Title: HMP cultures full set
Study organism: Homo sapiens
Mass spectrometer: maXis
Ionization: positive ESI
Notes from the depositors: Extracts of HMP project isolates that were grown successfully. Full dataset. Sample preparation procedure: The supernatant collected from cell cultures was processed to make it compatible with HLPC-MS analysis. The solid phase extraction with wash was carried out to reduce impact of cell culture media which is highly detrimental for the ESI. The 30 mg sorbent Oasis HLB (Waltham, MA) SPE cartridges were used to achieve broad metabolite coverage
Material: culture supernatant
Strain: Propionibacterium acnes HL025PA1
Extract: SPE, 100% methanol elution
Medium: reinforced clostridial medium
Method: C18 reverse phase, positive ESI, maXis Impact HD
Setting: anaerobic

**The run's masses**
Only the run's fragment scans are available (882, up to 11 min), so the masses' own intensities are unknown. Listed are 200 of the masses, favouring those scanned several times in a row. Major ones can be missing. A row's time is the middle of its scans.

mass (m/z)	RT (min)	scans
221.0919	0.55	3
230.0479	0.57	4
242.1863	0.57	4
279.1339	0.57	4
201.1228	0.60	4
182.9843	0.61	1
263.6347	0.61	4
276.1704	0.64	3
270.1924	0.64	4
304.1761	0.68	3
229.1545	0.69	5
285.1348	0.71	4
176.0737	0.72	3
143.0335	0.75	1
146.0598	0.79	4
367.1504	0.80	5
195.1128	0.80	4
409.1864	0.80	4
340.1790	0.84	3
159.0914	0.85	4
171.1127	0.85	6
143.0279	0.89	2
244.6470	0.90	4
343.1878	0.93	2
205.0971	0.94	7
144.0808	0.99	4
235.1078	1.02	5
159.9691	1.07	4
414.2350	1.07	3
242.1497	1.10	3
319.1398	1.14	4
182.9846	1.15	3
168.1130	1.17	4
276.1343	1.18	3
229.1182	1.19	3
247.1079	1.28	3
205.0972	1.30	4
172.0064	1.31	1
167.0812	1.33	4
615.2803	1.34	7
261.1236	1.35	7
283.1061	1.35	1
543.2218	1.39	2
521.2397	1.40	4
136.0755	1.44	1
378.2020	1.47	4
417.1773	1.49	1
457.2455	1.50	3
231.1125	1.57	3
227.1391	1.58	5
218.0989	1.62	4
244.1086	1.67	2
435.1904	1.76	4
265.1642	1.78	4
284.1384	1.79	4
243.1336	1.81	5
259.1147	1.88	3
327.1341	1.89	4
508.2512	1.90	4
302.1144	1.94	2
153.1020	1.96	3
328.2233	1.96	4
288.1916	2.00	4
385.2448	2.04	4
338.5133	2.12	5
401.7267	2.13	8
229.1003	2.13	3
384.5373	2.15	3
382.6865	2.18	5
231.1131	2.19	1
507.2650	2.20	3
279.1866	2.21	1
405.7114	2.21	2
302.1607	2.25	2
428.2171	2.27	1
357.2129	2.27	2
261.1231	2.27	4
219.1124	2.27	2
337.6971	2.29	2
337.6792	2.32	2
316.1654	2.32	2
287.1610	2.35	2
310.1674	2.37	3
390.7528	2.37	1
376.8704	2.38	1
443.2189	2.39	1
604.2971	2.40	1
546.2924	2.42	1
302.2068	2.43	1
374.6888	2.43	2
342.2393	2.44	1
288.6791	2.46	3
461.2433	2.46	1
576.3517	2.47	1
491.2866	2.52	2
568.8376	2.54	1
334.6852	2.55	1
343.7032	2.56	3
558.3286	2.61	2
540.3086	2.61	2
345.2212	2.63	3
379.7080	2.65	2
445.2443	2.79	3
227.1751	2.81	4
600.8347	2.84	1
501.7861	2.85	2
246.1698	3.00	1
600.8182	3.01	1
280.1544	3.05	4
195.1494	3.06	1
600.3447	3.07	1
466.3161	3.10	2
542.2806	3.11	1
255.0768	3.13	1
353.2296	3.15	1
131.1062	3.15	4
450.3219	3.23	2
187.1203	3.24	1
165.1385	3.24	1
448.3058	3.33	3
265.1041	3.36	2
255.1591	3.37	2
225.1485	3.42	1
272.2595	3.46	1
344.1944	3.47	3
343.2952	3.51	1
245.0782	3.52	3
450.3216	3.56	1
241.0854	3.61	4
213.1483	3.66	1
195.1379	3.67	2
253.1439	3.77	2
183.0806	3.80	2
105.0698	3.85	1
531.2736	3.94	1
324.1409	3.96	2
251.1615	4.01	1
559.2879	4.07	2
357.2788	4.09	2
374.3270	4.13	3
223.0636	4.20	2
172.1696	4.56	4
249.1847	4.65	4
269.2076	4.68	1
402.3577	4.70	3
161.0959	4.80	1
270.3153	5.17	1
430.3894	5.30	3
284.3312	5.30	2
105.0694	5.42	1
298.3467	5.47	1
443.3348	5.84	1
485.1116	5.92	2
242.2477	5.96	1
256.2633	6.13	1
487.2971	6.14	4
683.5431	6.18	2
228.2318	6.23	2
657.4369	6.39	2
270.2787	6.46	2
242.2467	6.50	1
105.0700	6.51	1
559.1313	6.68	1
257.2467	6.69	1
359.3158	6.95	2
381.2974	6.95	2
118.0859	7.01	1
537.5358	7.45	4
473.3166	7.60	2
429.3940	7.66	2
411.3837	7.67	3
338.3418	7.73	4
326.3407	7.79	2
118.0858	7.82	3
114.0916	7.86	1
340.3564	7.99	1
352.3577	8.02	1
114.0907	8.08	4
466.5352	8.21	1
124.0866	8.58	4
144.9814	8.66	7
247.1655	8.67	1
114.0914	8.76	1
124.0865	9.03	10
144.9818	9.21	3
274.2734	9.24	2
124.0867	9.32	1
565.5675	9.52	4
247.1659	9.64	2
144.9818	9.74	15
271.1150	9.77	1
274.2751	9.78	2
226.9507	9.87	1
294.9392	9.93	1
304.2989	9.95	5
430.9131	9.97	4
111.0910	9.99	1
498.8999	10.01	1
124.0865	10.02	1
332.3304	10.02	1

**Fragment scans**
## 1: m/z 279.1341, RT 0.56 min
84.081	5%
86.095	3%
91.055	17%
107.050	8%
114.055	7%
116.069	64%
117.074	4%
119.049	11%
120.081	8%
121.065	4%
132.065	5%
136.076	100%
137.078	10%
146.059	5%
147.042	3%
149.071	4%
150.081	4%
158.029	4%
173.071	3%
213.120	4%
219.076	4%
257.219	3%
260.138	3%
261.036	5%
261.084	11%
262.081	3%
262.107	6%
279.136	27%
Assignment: Tentative: tyrosyl-proline (C14H18N2O4, [M+H]+), NC(Cc1ccc(O)cc1)C(=O)N1CCCC1C(=O)O, or a close isomer.
Peaks: 84.081 C5H10N+; 86.095 C5H12N+; 91.055 C7H7+; 114.055 C5H8NO2+; 116.069 C5H10NO2+; 119.049 C8H7O+; 120.081 C8H10N+; 121.065 C8H9O+; 136.076 C8H10NO+; 262.107 C14H16NO4+ (NH3 lost); 279.136 C14H19N2O4+ precursor

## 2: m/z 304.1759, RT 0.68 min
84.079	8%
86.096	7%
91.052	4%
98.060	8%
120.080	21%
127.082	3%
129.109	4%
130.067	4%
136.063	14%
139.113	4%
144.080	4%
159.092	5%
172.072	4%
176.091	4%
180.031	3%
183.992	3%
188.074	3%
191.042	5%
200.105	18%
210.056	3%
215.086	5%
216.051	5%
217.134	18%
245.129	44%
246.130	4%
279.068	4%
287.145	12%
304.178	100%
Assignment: [M+H]+ of C15H21N5O2; probably N=C(N)NCCCC1NC(=O)C(Cc2ccccc2)NC1=O or a near isomer. Estimated probability 0.71.
Peaks: 86.096 C5H12N+; 98.060 C5H8NO+; 120.080 C8H10N+; 136.063 C7H8N2O+•; 144.080 C10H10N+; 159.092 C10H11N2+; 191.042 C7H5N5O2+•; 200.105 C11H12N4+•; 217.134 C13H17N2O+ (C2H5N3O lost); 245.129 C14H17N2O2+ (CH5N3 lost); 304.178 C15H22N5O2+ precursor

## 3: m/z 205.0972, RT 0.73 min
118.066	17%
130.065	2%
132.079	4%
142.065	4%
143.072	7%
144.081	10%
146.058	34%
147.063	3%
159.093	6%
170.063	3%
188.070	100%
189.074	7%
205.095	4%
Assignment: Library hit: Tryptophan; C11H12N2O2; [M+H]+; NC(Cc1c[nH]c2ccccc12)C(=O)O. Ambiguous: O=C(O)CNCc1c[nH]c2ccccc12 fits too.
Peaks: 130.065 C9H8N+ (C2H5NO2 lost); 142.065 C10H8N+ (CH5NO2 lost); 144.081 C10H10N+ (CH3NO2 lost); 188.070 C11H10NO2+ (NH3 lost); 205.095 C11H13N2O2+ precursor

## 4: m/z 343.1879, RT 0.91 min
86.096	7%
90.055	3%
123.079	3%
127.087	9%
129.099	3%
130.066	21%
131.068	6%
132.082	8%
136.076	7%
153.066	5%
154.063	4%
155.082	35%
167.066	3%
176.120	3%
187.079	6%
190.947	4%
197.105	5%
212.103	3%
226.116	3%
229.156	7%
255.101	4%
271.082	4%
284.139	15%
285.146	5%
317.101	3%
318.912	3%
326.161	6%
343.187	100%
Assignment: Tentatively NC(N)=NCCCC1NC(=O)C(Cc2c[nH]c3ccccc23)NC1=O or a related isomer (C17H22N6O2, [M+H]+). This scan alone may not settle the call. Estimated probability 0.57.
Peaks: 86.096 C5H12N+; 90.055 C3H8NO2+; 123.079 C8H11O+; 127.087 C6H11N2O+; 132.082 C9H10N+; 136.076 C8H10NO+; 153.066 C7H9N2O2+; 155.082 C7H11N2O2+; 197.105 C13H13N2+; 229.156 C14H19N3+•; 255.101 C14H13N3O2+•; 284.139 C16H18N3O2+ (CH5N3 lost); 285.146 C14H17N6O+ (C3H6O lost); 326.161 C17H20N5O2+ (NH3 lost); 343.187 C17H23N6O2+ precursor

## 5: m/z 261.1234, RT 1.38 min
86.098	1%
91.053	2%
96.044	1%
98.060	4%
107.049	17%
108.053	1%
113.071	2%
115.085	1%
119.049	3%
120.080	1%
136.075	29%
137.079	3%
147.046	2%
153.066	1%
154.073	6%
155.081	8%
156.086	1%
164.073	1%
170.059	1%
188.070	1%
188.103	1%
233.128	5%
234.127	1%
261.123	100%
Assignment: Level 3: C14H16N2O3 | [M+H]+ | cyclo(tyrosyl-prolyl) or isomer | O=C1C(Cc2ccc(O)cc2)N=C(O)C2CCCN12.
Peaks: 91.053 C7H7+; 98.060 C5H8NO+; 107.049 C7H7O+; 113.071 C5H9N2O+; 119.049 C8H7O+; 136.075 C8H10NO+; 153.066 C7H9N2O2+; 154.073 C7H10N2O2+•; 155.081 C7H11N2O2+; 233.128 C13H17N2O2+ (CO lost); 261.123 C14H17N2O3+ precursor

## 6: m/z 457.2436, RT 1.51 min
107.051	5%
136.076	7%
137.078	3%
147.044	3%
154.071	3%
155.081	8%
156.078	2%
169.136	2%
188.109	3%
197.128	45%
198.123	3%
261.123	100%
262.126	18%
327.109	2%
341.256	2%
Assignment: Tentatively Mabetailiamide, CC(C)C1NC(=O)C2CCCN2C(=O)C(Cc2ccc(O)cc2)NC(=O)C2CCCN2C1=O or a related isomer (C24H32N4O5, [M+H]+). Estimated probability 0.57. Likely class: Carboxylic acids and derivatives.
Peaks: 136.076 C8H10NO+; 155.081 C7H11N2O2+; 197.128 C10H17N2O2+; 261.123 C14H17N2O3+

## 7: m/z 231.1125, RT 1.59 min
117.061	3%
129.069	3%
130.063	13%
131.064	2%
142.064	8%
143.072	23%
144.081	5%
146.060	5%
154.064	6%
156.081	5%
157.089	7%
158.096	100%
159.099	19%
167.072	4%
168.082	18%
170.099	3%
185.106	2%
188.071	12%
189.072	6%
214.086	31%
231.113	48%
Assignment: C13H14N2O2, [M+H]+: Tetrahydroharman-3-carboxylic acid or an isomer (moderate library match). c1cccc2c3c([nH]c12)C(C)NC(C(=O)O)C3.
Peaks: 142.064 C10H8N+ (C3H7NO2 lost); 143.072 C10H9N+•; 144.081 C10H10N+ (C3H5NO2 lost); 146.060 C9H8NO+ (C4H7NO lost); 154.064 C11H8N+ (C2H7NO2 lost); 156.081 C11H10N+ (C2H5NO2 lost); 158.096 C11H12N+ (C2H3NO2 lost); 185.106 C12H13N2+ (CH2O2 lost); 188.071 C11H10NO2+ (C2H5N lost); 214.086 C13H12NO2+ (NH3 lost); 231.113 C13H15N2O2+ precursor

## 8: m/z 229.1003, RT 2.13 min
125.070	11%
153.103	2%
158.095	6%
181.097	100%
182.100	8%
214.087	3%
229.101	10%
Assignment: Tentatively cyclo(methionylpropyl), CSCCC1NC(=O)C2CCCN2C1=O or a related isomer (C10H16N2O2S, [M+H]+). Estimated probability 0.64. Likely class: Carboxylic acids and derivatives.
Peaks: 125.070 C6H9N2O+; 181.097 C9H13N2O2+ (CH4S lost); 229.101 C10H17N2O2S+ precursor

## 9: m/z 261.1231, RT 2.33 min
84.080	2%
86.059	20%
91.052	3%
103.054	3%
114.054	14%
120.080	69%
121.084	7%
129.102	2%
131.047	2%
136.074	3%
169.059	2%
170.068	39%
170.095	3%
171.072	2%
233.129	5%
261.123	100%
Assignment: Formula C14H16N2O3, ion [M+H]+. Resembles cyclo(Phe-4-Hyp) (O=C1NC(Cc2ccccc2)C(=O)N2CC(O)CC12) but not peak for peak; possibly an isomer.
Peaks: 103.054 C8H7+; 114.054 C5H8NO2+; 120.080 C8H10N+; 170.068 C7H10N2O3+•; 233.129 C13H17N2O2+ (CO lost); 261.123 C14H17N2O3+ precursor

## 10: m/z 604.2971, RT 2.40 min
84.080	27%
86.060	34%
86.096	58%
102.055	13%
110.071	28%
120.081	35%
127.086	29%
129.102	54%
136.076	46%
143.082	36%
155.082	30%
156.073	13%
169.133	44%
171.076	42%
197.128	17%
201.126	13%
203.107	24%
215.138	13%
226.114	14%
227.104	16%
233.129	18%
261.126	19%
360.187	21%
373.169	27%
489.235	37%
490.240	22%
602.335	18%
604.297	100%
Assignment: Tentatively beta-casochemotide-1, CC(C)C(NC(=O)C1CCCN1C(=O)C(N)Cc1ccc(O)cc1)C(=O)NC(CCC(=O)O)C(=O)N1CCCC1C(=O)O or a related isomer (C29H41N5O9, [M+H]+). Estimated probability 0.51.
Chance of each structure for C29H41N5O9 [M+H]+: beta-casochemotide-1, CC(C)C(NC(=O)C1CCCN1C(=O)C(N)Cc1ccc(O)cc1)C(=O)NC(CCC(=O)O)C(=O)N1CCCC1C(=O)O: 0.26; other: 0.74
Peaks: 84.080 C5H10N+; 86.060 C4H8NO+; 86.096 C5H12N+; 102.055 C4H8NO2+; 110.071 C5H8N3+; 120.081 C8H10N+; 127.086 C6H11N2O+; 129.102 C6H13N2O+; 136.076 C8H10NO+; 143.082 C6H11N2O2+; 155.082 C7H11N2O2+; 169.133 C9H17N2O+; 171.076 C7H11N2O3+; 197.128 C10H17N2O2+; 201.126 C14H17O+; 203.107 C13H15O2+; 215.138 C10H19N2O3+; 226.114 C5H16N5O5+; 227.104 C13H13N3O+•; 233.129 C13H17N2O2+; 261.126 C19H17O+; 360.187 C14H26N5O6+; 373.169 C15H25N4O7+; 604.297 C29H42N5O9+ precursor

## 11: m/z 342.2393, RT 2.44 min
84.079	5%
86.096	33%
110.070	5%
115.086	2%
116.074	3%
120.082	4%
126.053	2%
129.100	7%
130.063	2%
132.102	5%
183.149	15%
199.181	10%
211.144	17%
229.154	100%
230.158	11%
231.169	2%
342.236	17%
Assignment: Tentative: diprotin A (C17H31N3O4, [M+H]+), CCC(C)C(N)C(=O)N1CCCC1C(=O)NC(C(=O)O)C(C)CC, or a close isomer.
Peaks: 86.096 C5H12N+; 126.053 C6H8NO2+; 132.102 C6H14NO2+; 183.149 C10H19N2O+; 211.144 C11H19N2O2+; 229.154 C11H21N2O3+; 342.236 C17H32N3O4+ precursor

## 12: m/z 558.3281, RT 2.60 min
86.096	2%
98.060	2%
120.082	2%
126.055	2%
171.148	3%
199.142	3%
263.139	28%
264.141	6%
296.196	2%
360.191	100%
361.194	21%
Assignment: [M+H]+ of C29H43N5O6; probably CC(C)C(N)C(=O)NC(C(=O)N1CCCC1C(=O)N1CCCC1C(=O)NC(Cc1ccccc1)C(=O)O)C(C)C or a near isomer. Estimated probability 0.78.
Peaks: 263.139 C14H19N2O3+; 360.191 C19H26N3O4+

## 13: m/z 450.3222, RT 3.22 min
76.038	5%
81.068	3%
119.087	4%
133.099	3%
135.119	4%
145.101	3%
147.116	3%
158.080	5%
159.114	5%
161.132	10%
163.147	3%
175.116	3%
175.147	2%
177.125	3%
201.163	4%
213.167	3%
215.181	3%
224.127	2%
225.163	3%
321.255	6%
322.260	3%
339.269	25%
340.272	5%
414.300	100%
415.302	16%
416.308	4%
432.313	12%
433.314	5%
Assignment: Level 3: C26H43NO5 | [M+H]+ | Glycoursodeoxycholic acid or isomer | CC(CCC(=O)NCC(=O)O)C1CCC2C3C(O)CC4CC(O)CCC4(C)C3CCC12C Alternative with the same formula: glycodeoxycholic acid (CC(CCC(=O)NCC(=O)O)C1CCC2C3CCC4CC(O)CCC4(C)C3CC(O)C12C).
Peaks: 147.116 C11H15+; 158.080 C7H12NO3+; 161.132 C12H17+; 163.147 C12H19+; 175.147 C13H19+; 201.163 C15H21+; 225.163 C17H21+; 321.255 C24H33+; 339.269 C24H35O+; 414.300 C26H40NO3+ (2 H2O lost); 432.313 C26H42NO4+ (H2O lost)

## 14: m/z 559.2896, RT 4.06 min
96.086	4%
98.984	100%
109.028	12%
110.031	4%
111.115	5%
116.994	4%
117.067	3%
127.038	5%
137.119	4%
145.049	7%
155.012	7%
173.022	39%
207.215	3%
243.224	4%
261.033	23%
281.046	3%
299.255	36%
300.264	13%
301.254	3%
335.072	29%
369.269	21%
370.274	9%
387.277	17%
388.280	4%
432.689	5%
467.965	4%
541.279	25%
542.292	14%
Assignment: Probably LPI 15:0, C24H47O12P, as [M+H]+. Estimated probability 0.73.
Peaks: 98.984 H4O4P+; 109.028 C6H5O2+; 127.038 C6H7O3+; 145.049 C6H9O4+; 299.255 C18H35O3+; 335.072 C9H20O11P+; 541.279 C24H46O11P+ (H2O lost)

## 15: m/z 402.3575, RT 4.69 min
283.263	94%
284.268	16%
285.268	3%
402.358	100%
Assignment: [M]+ of C23H48NO4; probably 2-hexadecanoyloxyethyl-bis(2-hydroxyethyl)-methylazanium, CCCCCCCCCCCCCCCC(=O)OCC[N+](C)(CCO)CCO or a near isomer. Estimated probability 0.70.
Peaks: 283.263 C18H35O2+; 402.358 C23H48NO4+ precursor

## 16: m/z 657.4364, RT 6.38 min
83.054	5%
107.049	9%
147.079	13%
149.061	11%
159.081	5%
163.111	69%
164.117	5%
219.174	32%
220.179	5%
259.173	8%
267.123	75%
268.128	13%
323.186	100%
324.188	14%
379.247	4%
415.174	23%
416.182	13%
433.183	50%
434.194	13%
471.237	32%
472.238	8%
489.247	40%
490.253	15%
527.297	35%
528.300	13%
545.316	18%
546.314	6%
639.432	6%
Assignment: Tentatively CC(C)(C)c1cc(CCC(=O)OCC(CO)(CO)COC(=O)CCc2cc(C(C)(C)C)c(O)c(C(C)(C)C)c2)cc(C(C)(C)C)c1O (C39H60O8, [M+H]+). Estimated probability 0.62.
Chance of each structure for C39H60O8 [M+H]+: CC(C)(C)c1cc(CCC(=O)OCC(CO)(CO)COC(=O)CCc2cc(C(C)(C)C)c(O)c(C(C)(C)C)c2)cc(C(C)(C)C)c1O: 0.62; CC(C)(C)c1cc(CCC(=O)OCC(C)(COC(=O)CCc2cc(C(C)(C)C)c(O)c(C(C)(C)C)c2)C(O)O)cc(C(C)(C)C)c1O: 0.07; other: 0.31
Peaks: 107.049 C7H7O+; 147.079 C10H11O+; 163.111 C11H15O+; 219.174 C15H23O+; 267.123 C14H19O5+; 323.186 C18H27O5+; 379.247 C22H35O5+; 415.174 C23H27O7+; 416.182 C23H28O7+•; 433.183 C23H29O8+; 434.194 C23H30O8+•; 471.237 C27H35O7+; 489.247 C27H37O8+; 490.253 C27H38O8+•; 527.297 C31H43O7+

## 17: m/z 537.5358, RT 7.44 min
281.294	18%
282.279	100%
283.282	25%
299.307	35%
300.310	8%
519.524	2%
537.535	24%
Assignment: Tentatively N-[2-(hexadecanoylamino)ethyl]hexadecanamide, CCCCCCCCCCCCCCCC(=O)NCCNC(=O)CCCCCCCCCCCCCCC or a related isomer (C34H68N2O2, [M+H]+). This scan alone may not settle the call. Estimated probability 0.63.
Peaks: 281.294 C18H37N2+; 282.279 C18H36NO+; 537.535 C34H69N2O2+ precursor

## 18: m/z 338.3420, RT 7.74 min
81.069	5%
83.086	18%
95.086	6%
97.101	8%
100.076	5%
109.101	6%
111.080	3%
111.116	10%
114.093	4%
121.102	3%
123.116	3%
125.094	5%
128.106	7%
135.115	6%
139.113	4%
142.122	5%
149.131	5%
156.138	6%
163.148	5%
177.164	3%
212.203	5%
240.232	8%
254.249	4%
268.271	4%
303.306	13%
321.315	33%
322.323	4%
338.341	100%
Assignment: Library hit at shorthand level: FA 22:1 amide | C22H43NO | [M+H]+.
Peaks: 81.069 C6H9+; 83.086 C6H11+; 95.086 C7H11+; 97.101 C7H13+; 100.076 C5H10NO+; 109.101 C8H13+; 111.080 C7H11O+; 111.116 C8H15+; 121.102 C9H13+; 123.116 C9H15+; 128.106 C7H14NO+; 135.115 C10H15+; 142.122 C8H16NO+; 156.138 C9H18NO+; 163.148 C12H19+; 177.164 C13H21+; 240.232 C15H30NO+ (C7H14 lost); 303.306 C22H39+ (H2O + NH3 lost); 321.315 C22H41O+ (NH3 lost)

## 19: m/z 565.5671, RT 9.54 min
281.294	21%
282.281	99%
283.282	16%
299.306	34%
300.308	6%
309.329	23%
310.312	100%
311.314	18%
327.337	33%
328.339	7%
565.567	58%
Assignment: [M+H]+ of C36H72N2O2; probably N-[2-(hexadecanoylamino)ethyl]octadecanamide, CCCCCCCCCCCCCCCCCC(=O)NCCNC(=O)CCCCCCCCCCCCCCC or a near isomer. This scan alone may not settle the call. Estimated probability 0.74.
Peaks: 281.294 C18H37N2+; 299.306 C18H39N2O+; 310.312 C20H40NO+; 327.337 C20H43N2O+; 565.567 C36H73N2O2+ precursor

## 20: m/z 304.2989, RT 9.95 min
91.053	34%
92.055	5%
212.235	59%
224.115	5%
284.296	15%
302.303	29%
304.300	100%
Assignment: Benzododecinium, CCCCCCCCCCCC[N+](C)(C)Cc1ccccc1 or a close isomer (C21H38N, [M]+). Estimated probability 0.98. Likely class: Benzene and substituted derivatives.
Peaks: 91.053 C7H7+; 212.235 C14H30N+ (C7H8 lost); 304.300 C21H38N+ precursor

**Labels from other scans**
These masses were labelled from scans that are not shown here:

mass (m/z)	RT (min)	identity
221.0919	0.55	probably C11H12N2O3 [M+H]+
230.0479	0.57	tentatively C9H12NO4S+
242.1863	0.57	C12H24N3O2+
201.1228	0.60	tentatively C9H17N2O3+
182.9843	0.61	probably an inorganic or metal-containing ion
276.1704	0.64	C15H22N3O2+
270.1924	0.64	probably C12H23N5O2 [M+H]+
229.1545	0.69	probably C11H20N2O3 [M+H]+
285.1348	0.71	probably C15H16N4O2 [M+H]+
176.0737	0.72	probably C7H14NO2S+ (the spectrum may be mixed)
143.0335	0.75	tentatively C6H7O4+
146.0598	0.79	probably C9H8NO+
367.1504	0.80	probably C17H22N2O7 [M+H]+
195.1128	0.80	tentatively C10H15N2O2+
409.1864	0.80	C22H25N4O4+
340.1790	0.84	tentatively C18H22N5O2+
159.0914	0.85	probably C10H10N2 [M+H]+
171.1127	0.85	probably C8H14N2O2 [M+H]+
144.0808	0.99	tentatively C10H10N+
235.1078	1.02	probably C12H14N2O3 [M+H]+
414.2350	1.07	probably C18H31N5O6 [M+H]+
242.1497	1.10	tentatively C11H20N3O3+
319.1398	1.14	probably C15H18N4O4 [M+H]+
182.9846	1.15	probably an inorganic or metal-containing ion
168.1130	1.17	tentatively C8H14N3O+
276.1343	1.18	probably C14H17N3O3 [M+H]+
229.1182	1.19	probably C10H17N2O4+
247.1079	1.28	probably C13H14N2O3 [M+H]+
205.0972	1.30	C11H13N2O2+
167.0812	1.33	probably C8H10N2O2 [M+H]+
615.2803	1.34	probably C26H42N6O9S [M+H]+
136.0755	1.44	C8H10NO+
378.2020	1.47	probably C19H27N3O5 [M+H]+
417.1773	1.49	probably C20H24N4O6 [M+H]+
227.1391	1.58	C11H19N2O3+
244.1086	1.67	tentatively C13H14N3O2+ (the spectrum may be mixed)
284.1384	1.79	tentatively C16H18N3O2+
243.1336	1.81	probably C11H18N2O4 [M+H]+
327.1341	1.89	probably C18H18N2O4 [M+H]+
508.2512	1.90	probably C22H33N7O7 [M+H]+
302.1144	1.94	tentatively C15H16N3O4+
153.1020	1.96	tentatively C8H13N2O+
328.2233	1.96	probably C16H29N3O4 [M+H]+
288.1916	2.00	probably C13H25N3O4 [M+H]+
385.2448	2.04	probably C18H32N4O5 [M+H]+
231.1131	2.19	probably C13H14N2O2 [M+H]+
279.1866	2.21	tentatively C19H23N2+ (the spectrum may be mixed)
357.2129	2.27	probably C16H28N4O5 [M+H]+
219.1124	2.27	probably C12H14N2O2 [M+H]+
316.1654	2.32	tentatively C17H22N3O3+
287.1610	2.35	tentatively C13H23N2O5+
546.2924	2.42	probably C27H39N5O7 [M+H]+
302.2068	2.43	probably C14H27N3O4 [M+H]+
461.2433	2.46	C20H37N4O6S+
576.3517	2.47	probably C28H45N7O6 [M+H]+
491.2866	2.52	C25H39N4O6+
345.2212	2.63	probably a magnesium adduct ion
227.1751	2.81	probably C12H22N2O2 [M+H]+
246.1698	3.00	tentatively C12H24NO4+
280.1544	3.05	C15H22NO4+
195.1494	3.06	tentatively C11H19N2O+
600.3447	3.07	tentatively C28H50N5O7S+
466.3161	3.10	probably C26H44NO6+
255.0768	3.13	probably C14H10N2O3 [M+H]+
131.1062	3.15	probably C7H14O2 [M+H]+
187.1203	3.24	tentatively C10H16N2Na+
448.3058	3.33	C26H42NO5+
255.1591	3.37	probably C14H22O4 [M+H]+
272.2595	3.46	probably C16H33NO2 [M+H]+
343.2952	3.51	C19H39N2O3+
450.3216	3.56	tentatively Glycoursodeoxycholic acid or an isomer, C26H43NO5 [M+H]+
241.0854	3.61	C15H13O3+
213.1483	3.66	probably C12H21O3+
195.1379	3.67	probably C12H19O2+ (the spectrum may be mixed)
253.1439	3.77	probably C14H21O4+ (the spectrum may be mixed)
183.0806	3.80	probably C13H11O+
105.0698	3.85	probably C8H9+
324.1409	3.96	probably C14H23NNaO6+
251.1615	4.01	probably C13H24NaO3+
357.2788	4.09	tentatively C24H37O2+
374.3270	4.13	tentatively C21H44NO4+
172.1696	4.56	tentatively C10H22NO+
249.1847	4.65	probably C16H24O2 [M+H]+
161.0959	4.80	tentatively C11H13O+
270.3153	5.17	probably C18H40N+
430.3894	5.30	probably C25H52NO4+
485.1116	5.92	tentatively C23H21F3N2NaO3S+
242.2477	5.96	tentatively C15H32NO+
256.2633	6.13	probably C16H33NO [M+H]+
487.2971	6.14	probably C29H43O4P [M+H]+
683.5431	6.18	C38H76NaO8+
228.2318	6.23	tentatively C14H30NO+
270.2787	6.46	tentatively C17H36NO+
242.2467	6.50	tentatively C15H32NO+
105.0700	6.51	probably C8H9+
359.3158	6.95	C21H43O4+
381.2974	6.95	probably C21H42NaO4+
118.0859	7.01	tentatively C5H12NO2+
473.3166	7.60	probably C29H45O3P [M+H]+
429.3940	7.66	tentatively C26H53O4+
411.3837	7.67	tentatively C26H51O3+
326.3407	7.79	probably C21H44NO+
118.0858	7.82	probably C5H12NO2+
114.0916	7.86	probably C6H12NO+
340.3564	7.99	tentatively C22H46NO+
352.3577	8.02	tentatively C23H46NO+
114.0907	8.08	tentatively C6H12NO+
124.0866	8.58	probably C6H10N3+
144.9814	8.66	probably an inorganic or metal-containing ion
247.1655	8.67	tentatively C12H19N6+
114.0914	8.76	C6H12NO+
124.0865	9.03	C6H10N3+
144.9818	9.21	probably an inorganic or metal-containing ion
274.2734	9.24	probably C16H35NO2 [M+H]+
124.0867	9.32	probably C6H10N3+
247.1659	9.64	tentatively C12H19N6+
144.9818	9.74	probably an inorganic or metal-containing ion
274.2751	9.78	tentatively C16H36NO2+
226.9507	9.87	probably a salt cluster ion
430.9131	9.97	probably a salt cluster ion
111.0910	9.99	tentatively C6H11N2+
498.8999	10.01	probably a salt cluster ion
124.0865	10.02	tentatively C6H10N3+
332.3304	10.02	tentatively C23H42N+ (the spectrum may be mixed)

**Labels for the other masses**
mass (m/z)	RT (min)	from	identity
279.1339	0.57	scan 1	tentatively tyrosyl-proline or an isomer, C14H18N2O4 [M+H]+
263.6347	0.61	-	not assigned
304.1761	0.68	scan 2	likely N=C(N)NCCCC1NC(=O)C(Cc2ccccc2)NC1=O or an isomer, C15H21N5O2 [M+H]+
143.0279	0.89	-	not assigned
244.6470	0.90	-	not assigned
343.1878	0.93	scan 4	tentatively NC(N)=NCCCC1NC(=O)C(Cc2c[nH]c3ccccc23)NC1=O or an isomer, C17H22N6O2 [M+H]+
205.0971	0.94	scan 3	putatively Tryptophan or an isomer, C11H12N2O2 [M+H]+
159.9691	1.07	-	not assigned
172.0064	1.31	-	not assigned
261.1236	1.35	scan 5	tentatively cyclo(tyrosyl-prolyl) or an isomer, C14H16N2O3 [M+H]+
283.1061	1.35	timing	probably [M+Na]+ of the molecule that gives 261.1236 (tentatively cyclo(tyrosyl-prolyl) or an isomer)
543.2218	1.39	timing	probably [2M+Na]+ of the molecule that gives 261.1236 (tentatively cyclo(tyrosyl-prolyl) or an isomer)
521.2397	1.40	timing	probably [2M+H]+ of the molecule that gives 261.1236 (tentatively cyclo(tyrosyl-prolyl) or an isomer)
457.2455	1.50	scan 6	tentatively Mabetailiamide or an isomer, C24H32N4O5 [M+H]+
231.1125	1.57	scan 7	tentatively Tetrahydroharman-3-carboxylic acid or an isomer, C13H14N2O2 [M+H]+
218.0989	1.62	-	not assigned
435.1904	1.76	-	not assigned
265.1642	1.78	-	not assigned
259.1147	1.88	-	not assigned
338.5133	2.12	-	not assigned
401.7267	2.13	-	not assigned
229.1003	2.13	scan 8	tentatively cyclo(methionylpropyl) or an isomer, C10H16N2O2S [M+H]+
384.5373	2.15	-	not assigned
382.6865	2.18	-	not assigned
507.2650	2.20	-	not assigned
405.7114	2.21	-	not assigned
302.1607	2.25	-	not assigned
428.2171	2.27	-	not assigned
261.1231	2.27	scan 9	tentatively cyclo(Phe-4-Hyp) or an isomer, C14H16N2O3 [M+H]+
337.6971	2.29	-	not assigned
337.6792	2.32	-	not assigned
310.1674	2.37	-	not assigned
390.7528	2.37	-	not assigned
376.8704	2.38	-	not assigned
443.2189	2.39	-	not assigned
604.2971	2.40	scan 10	tentatively beta-casochemotide-1 or an isomer, C29H41N5O9 [M+H]+
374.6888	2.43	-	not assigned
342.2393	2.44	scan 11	tentatively diprotin A or an isomer, C17H31N3O4 [M+H]+
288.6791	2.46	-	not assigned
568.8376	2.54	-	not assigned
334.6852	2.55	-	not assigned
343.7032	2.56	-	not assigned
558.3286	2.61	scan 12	likely CC(C)C(N)C(=O)NC(C(=O)N1CCCC1C(=O)N1CCCC1C(=O)NC(Cc1ccccc1)C(=O)O)C(C)C or an isomer, C29H43N5O6 [M+H]+
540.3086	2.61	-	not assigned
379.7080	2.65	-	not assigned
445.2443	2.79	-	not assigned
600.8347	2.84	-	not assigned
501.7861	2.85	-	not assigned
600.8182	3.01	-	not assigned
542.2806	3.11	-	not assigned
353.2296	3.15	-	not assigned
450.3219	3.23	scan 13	tentatively Glycoursodeoxycholic acid or an isomer, C26H43NO5 [M+H]+
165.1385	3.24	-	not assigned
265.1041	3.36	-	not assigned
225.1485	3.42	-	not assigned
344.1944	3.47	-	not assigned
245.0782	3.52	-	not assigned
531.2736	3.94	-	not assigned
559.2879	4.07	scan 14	likely LPI 15:0, C24H47O12P [M+H]+
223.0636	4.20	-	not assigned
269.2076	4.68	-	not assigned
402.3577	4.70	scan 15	likely 2-hexadecanoyloxyethyl-bis(2-hydroxyethyl)-methylazanium or an isomer, C23H48NO4 [M]+, usually a lab contaminant
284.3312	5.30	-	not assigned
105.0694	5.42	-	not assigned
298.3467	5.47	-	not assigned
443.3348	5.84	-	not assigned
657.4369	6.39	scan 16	tentatively CC(C)(C)c1cc(CCC(=O)OCC(CO)(CO)COC(=O)CCc2cc(C(C)(C)C)c(O)c(C(C)(C)C)c2)cc(C(C)(C)C)c1O, C39H60O8 [M+H]+, usually a lab contaminant
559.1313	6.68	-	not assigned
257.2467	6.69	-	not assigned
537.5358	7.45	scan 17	tentatively N-[2-(hexadecanoylamino)ethyl]hexadecanamide or an isomer, C34H68N2O2 [M+H]+, usually a lab contaminant
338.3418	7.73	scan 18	putatively FA 22:1 amide, C22H43NO [M+H]+, usually a lab contaminant
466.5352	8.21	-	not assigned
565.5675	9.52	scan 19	likely N-[2-(hexadecanoylamino)ethyl]octadecanamide or an isomer, C36H72N2O2 [M+H]+, usually a lab contaminant
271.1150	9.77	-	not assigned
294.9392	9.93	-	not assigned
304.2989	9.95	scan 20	Benzododecinium or an isomer, C21H38N [M]+, usually a lab contaminant

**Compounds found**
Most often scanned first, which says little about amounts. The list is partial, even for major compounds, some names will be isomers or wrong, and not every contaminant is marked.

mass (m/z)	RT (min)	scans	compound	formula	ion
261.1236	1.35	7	tentatively cyclo(tyrosyl-prolyl) or an isomer	C14H16N2O3	[M+H]+
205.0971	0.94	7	putatively Tryptophan or an isomer	C11H12N2O2	[M+H]+
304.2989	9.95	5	Benzododecinium or an isomer, usually a lab contaminant	C21H38N	[M]+
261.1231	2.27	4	tentatively cyclo(Phe-4-Hyp) or an isomer	C14H16N2O3	[M+H]+
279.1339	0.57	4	tentatively tyrosyl-proline or an isomer	C14H18N2O4	[M+H]+
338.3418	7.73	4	putatively FA 22:1 amide, usually a lab contaminant	C22H43NO	[M+H]+
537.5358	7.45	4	tentatively N-[2-(hexadecanoylamino)ethyl]hexadecanamide or an isomer, usually a lab contaminant	C34H68N2O2	[M+H]+
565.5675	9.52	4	likely N-[2-(hexadecanoylamino)ethyl]octadecanamide or an isomer, usually a lab contaminant	C36H72N2O2	[M+H]+
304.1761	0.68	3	likely N=C(N)NCCCC1NC(=O)C(Cc2ccccc2)NC1=O or an isomer	C15H21N5O2	[M+H]+
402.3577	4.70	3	likely 2-hexadecanoyloxyethyl-bis(2-hydroxyethyl)-methylazanium or an isomer, usually a lab contaminant	C23H48NO4	[M]+
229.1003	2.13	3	tentatively cyclo(methionylpropyl) or an isomer	C10H16N2O2S	[M+H]+
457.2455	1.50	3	tentatively Mabetailiamide or an isomer	C24H32N4O5	[M+H]+
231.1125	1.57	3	tentatively Tetrahydroharman-3-carboxylic acid or an isomer	C13H14N2O2	[M+H]+
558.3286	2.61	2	likely CC(C)C(N)C(=O)NC(C(=O)N1CCCC1C(=O)N1CCCC1C(=O)NC(Cc1ccccc1)C(=O)O)C(C)C or an isomer	C29H43N5O6	[M+H]+
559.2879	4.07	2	likely LPI 15:0	C24H47O12P	[M+H]+
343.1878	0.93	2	tentatively NC(N)=NCCCC1NC(=O)C(Cc2c[nH]c3ccccc23)NC1=O or an isomer	C17H22N6O2	[M+H]+
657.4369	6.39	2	tentatively CC(C)(C)c1cc(CCC(=O)OCC(CO)(CO)COC(=O)CCc2cc(C(C)(C)C)c(O)c(C(C)(C)C)c2)cc(C(C)(C)C)c1O, usually a lab contaminant	C39H60O8	[M+H]+
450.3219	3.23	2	tentatively Glycoursodeoxycholic acid or an isomer	C26H43NO5	[M+H]+
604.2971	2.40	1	tentatively beta-casochemotide-1 or an isomer	C29H41N5O9	[M+H]+
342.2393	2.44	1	tentatively diprotin A or an isomer	C17H31N3O4	[M+H]+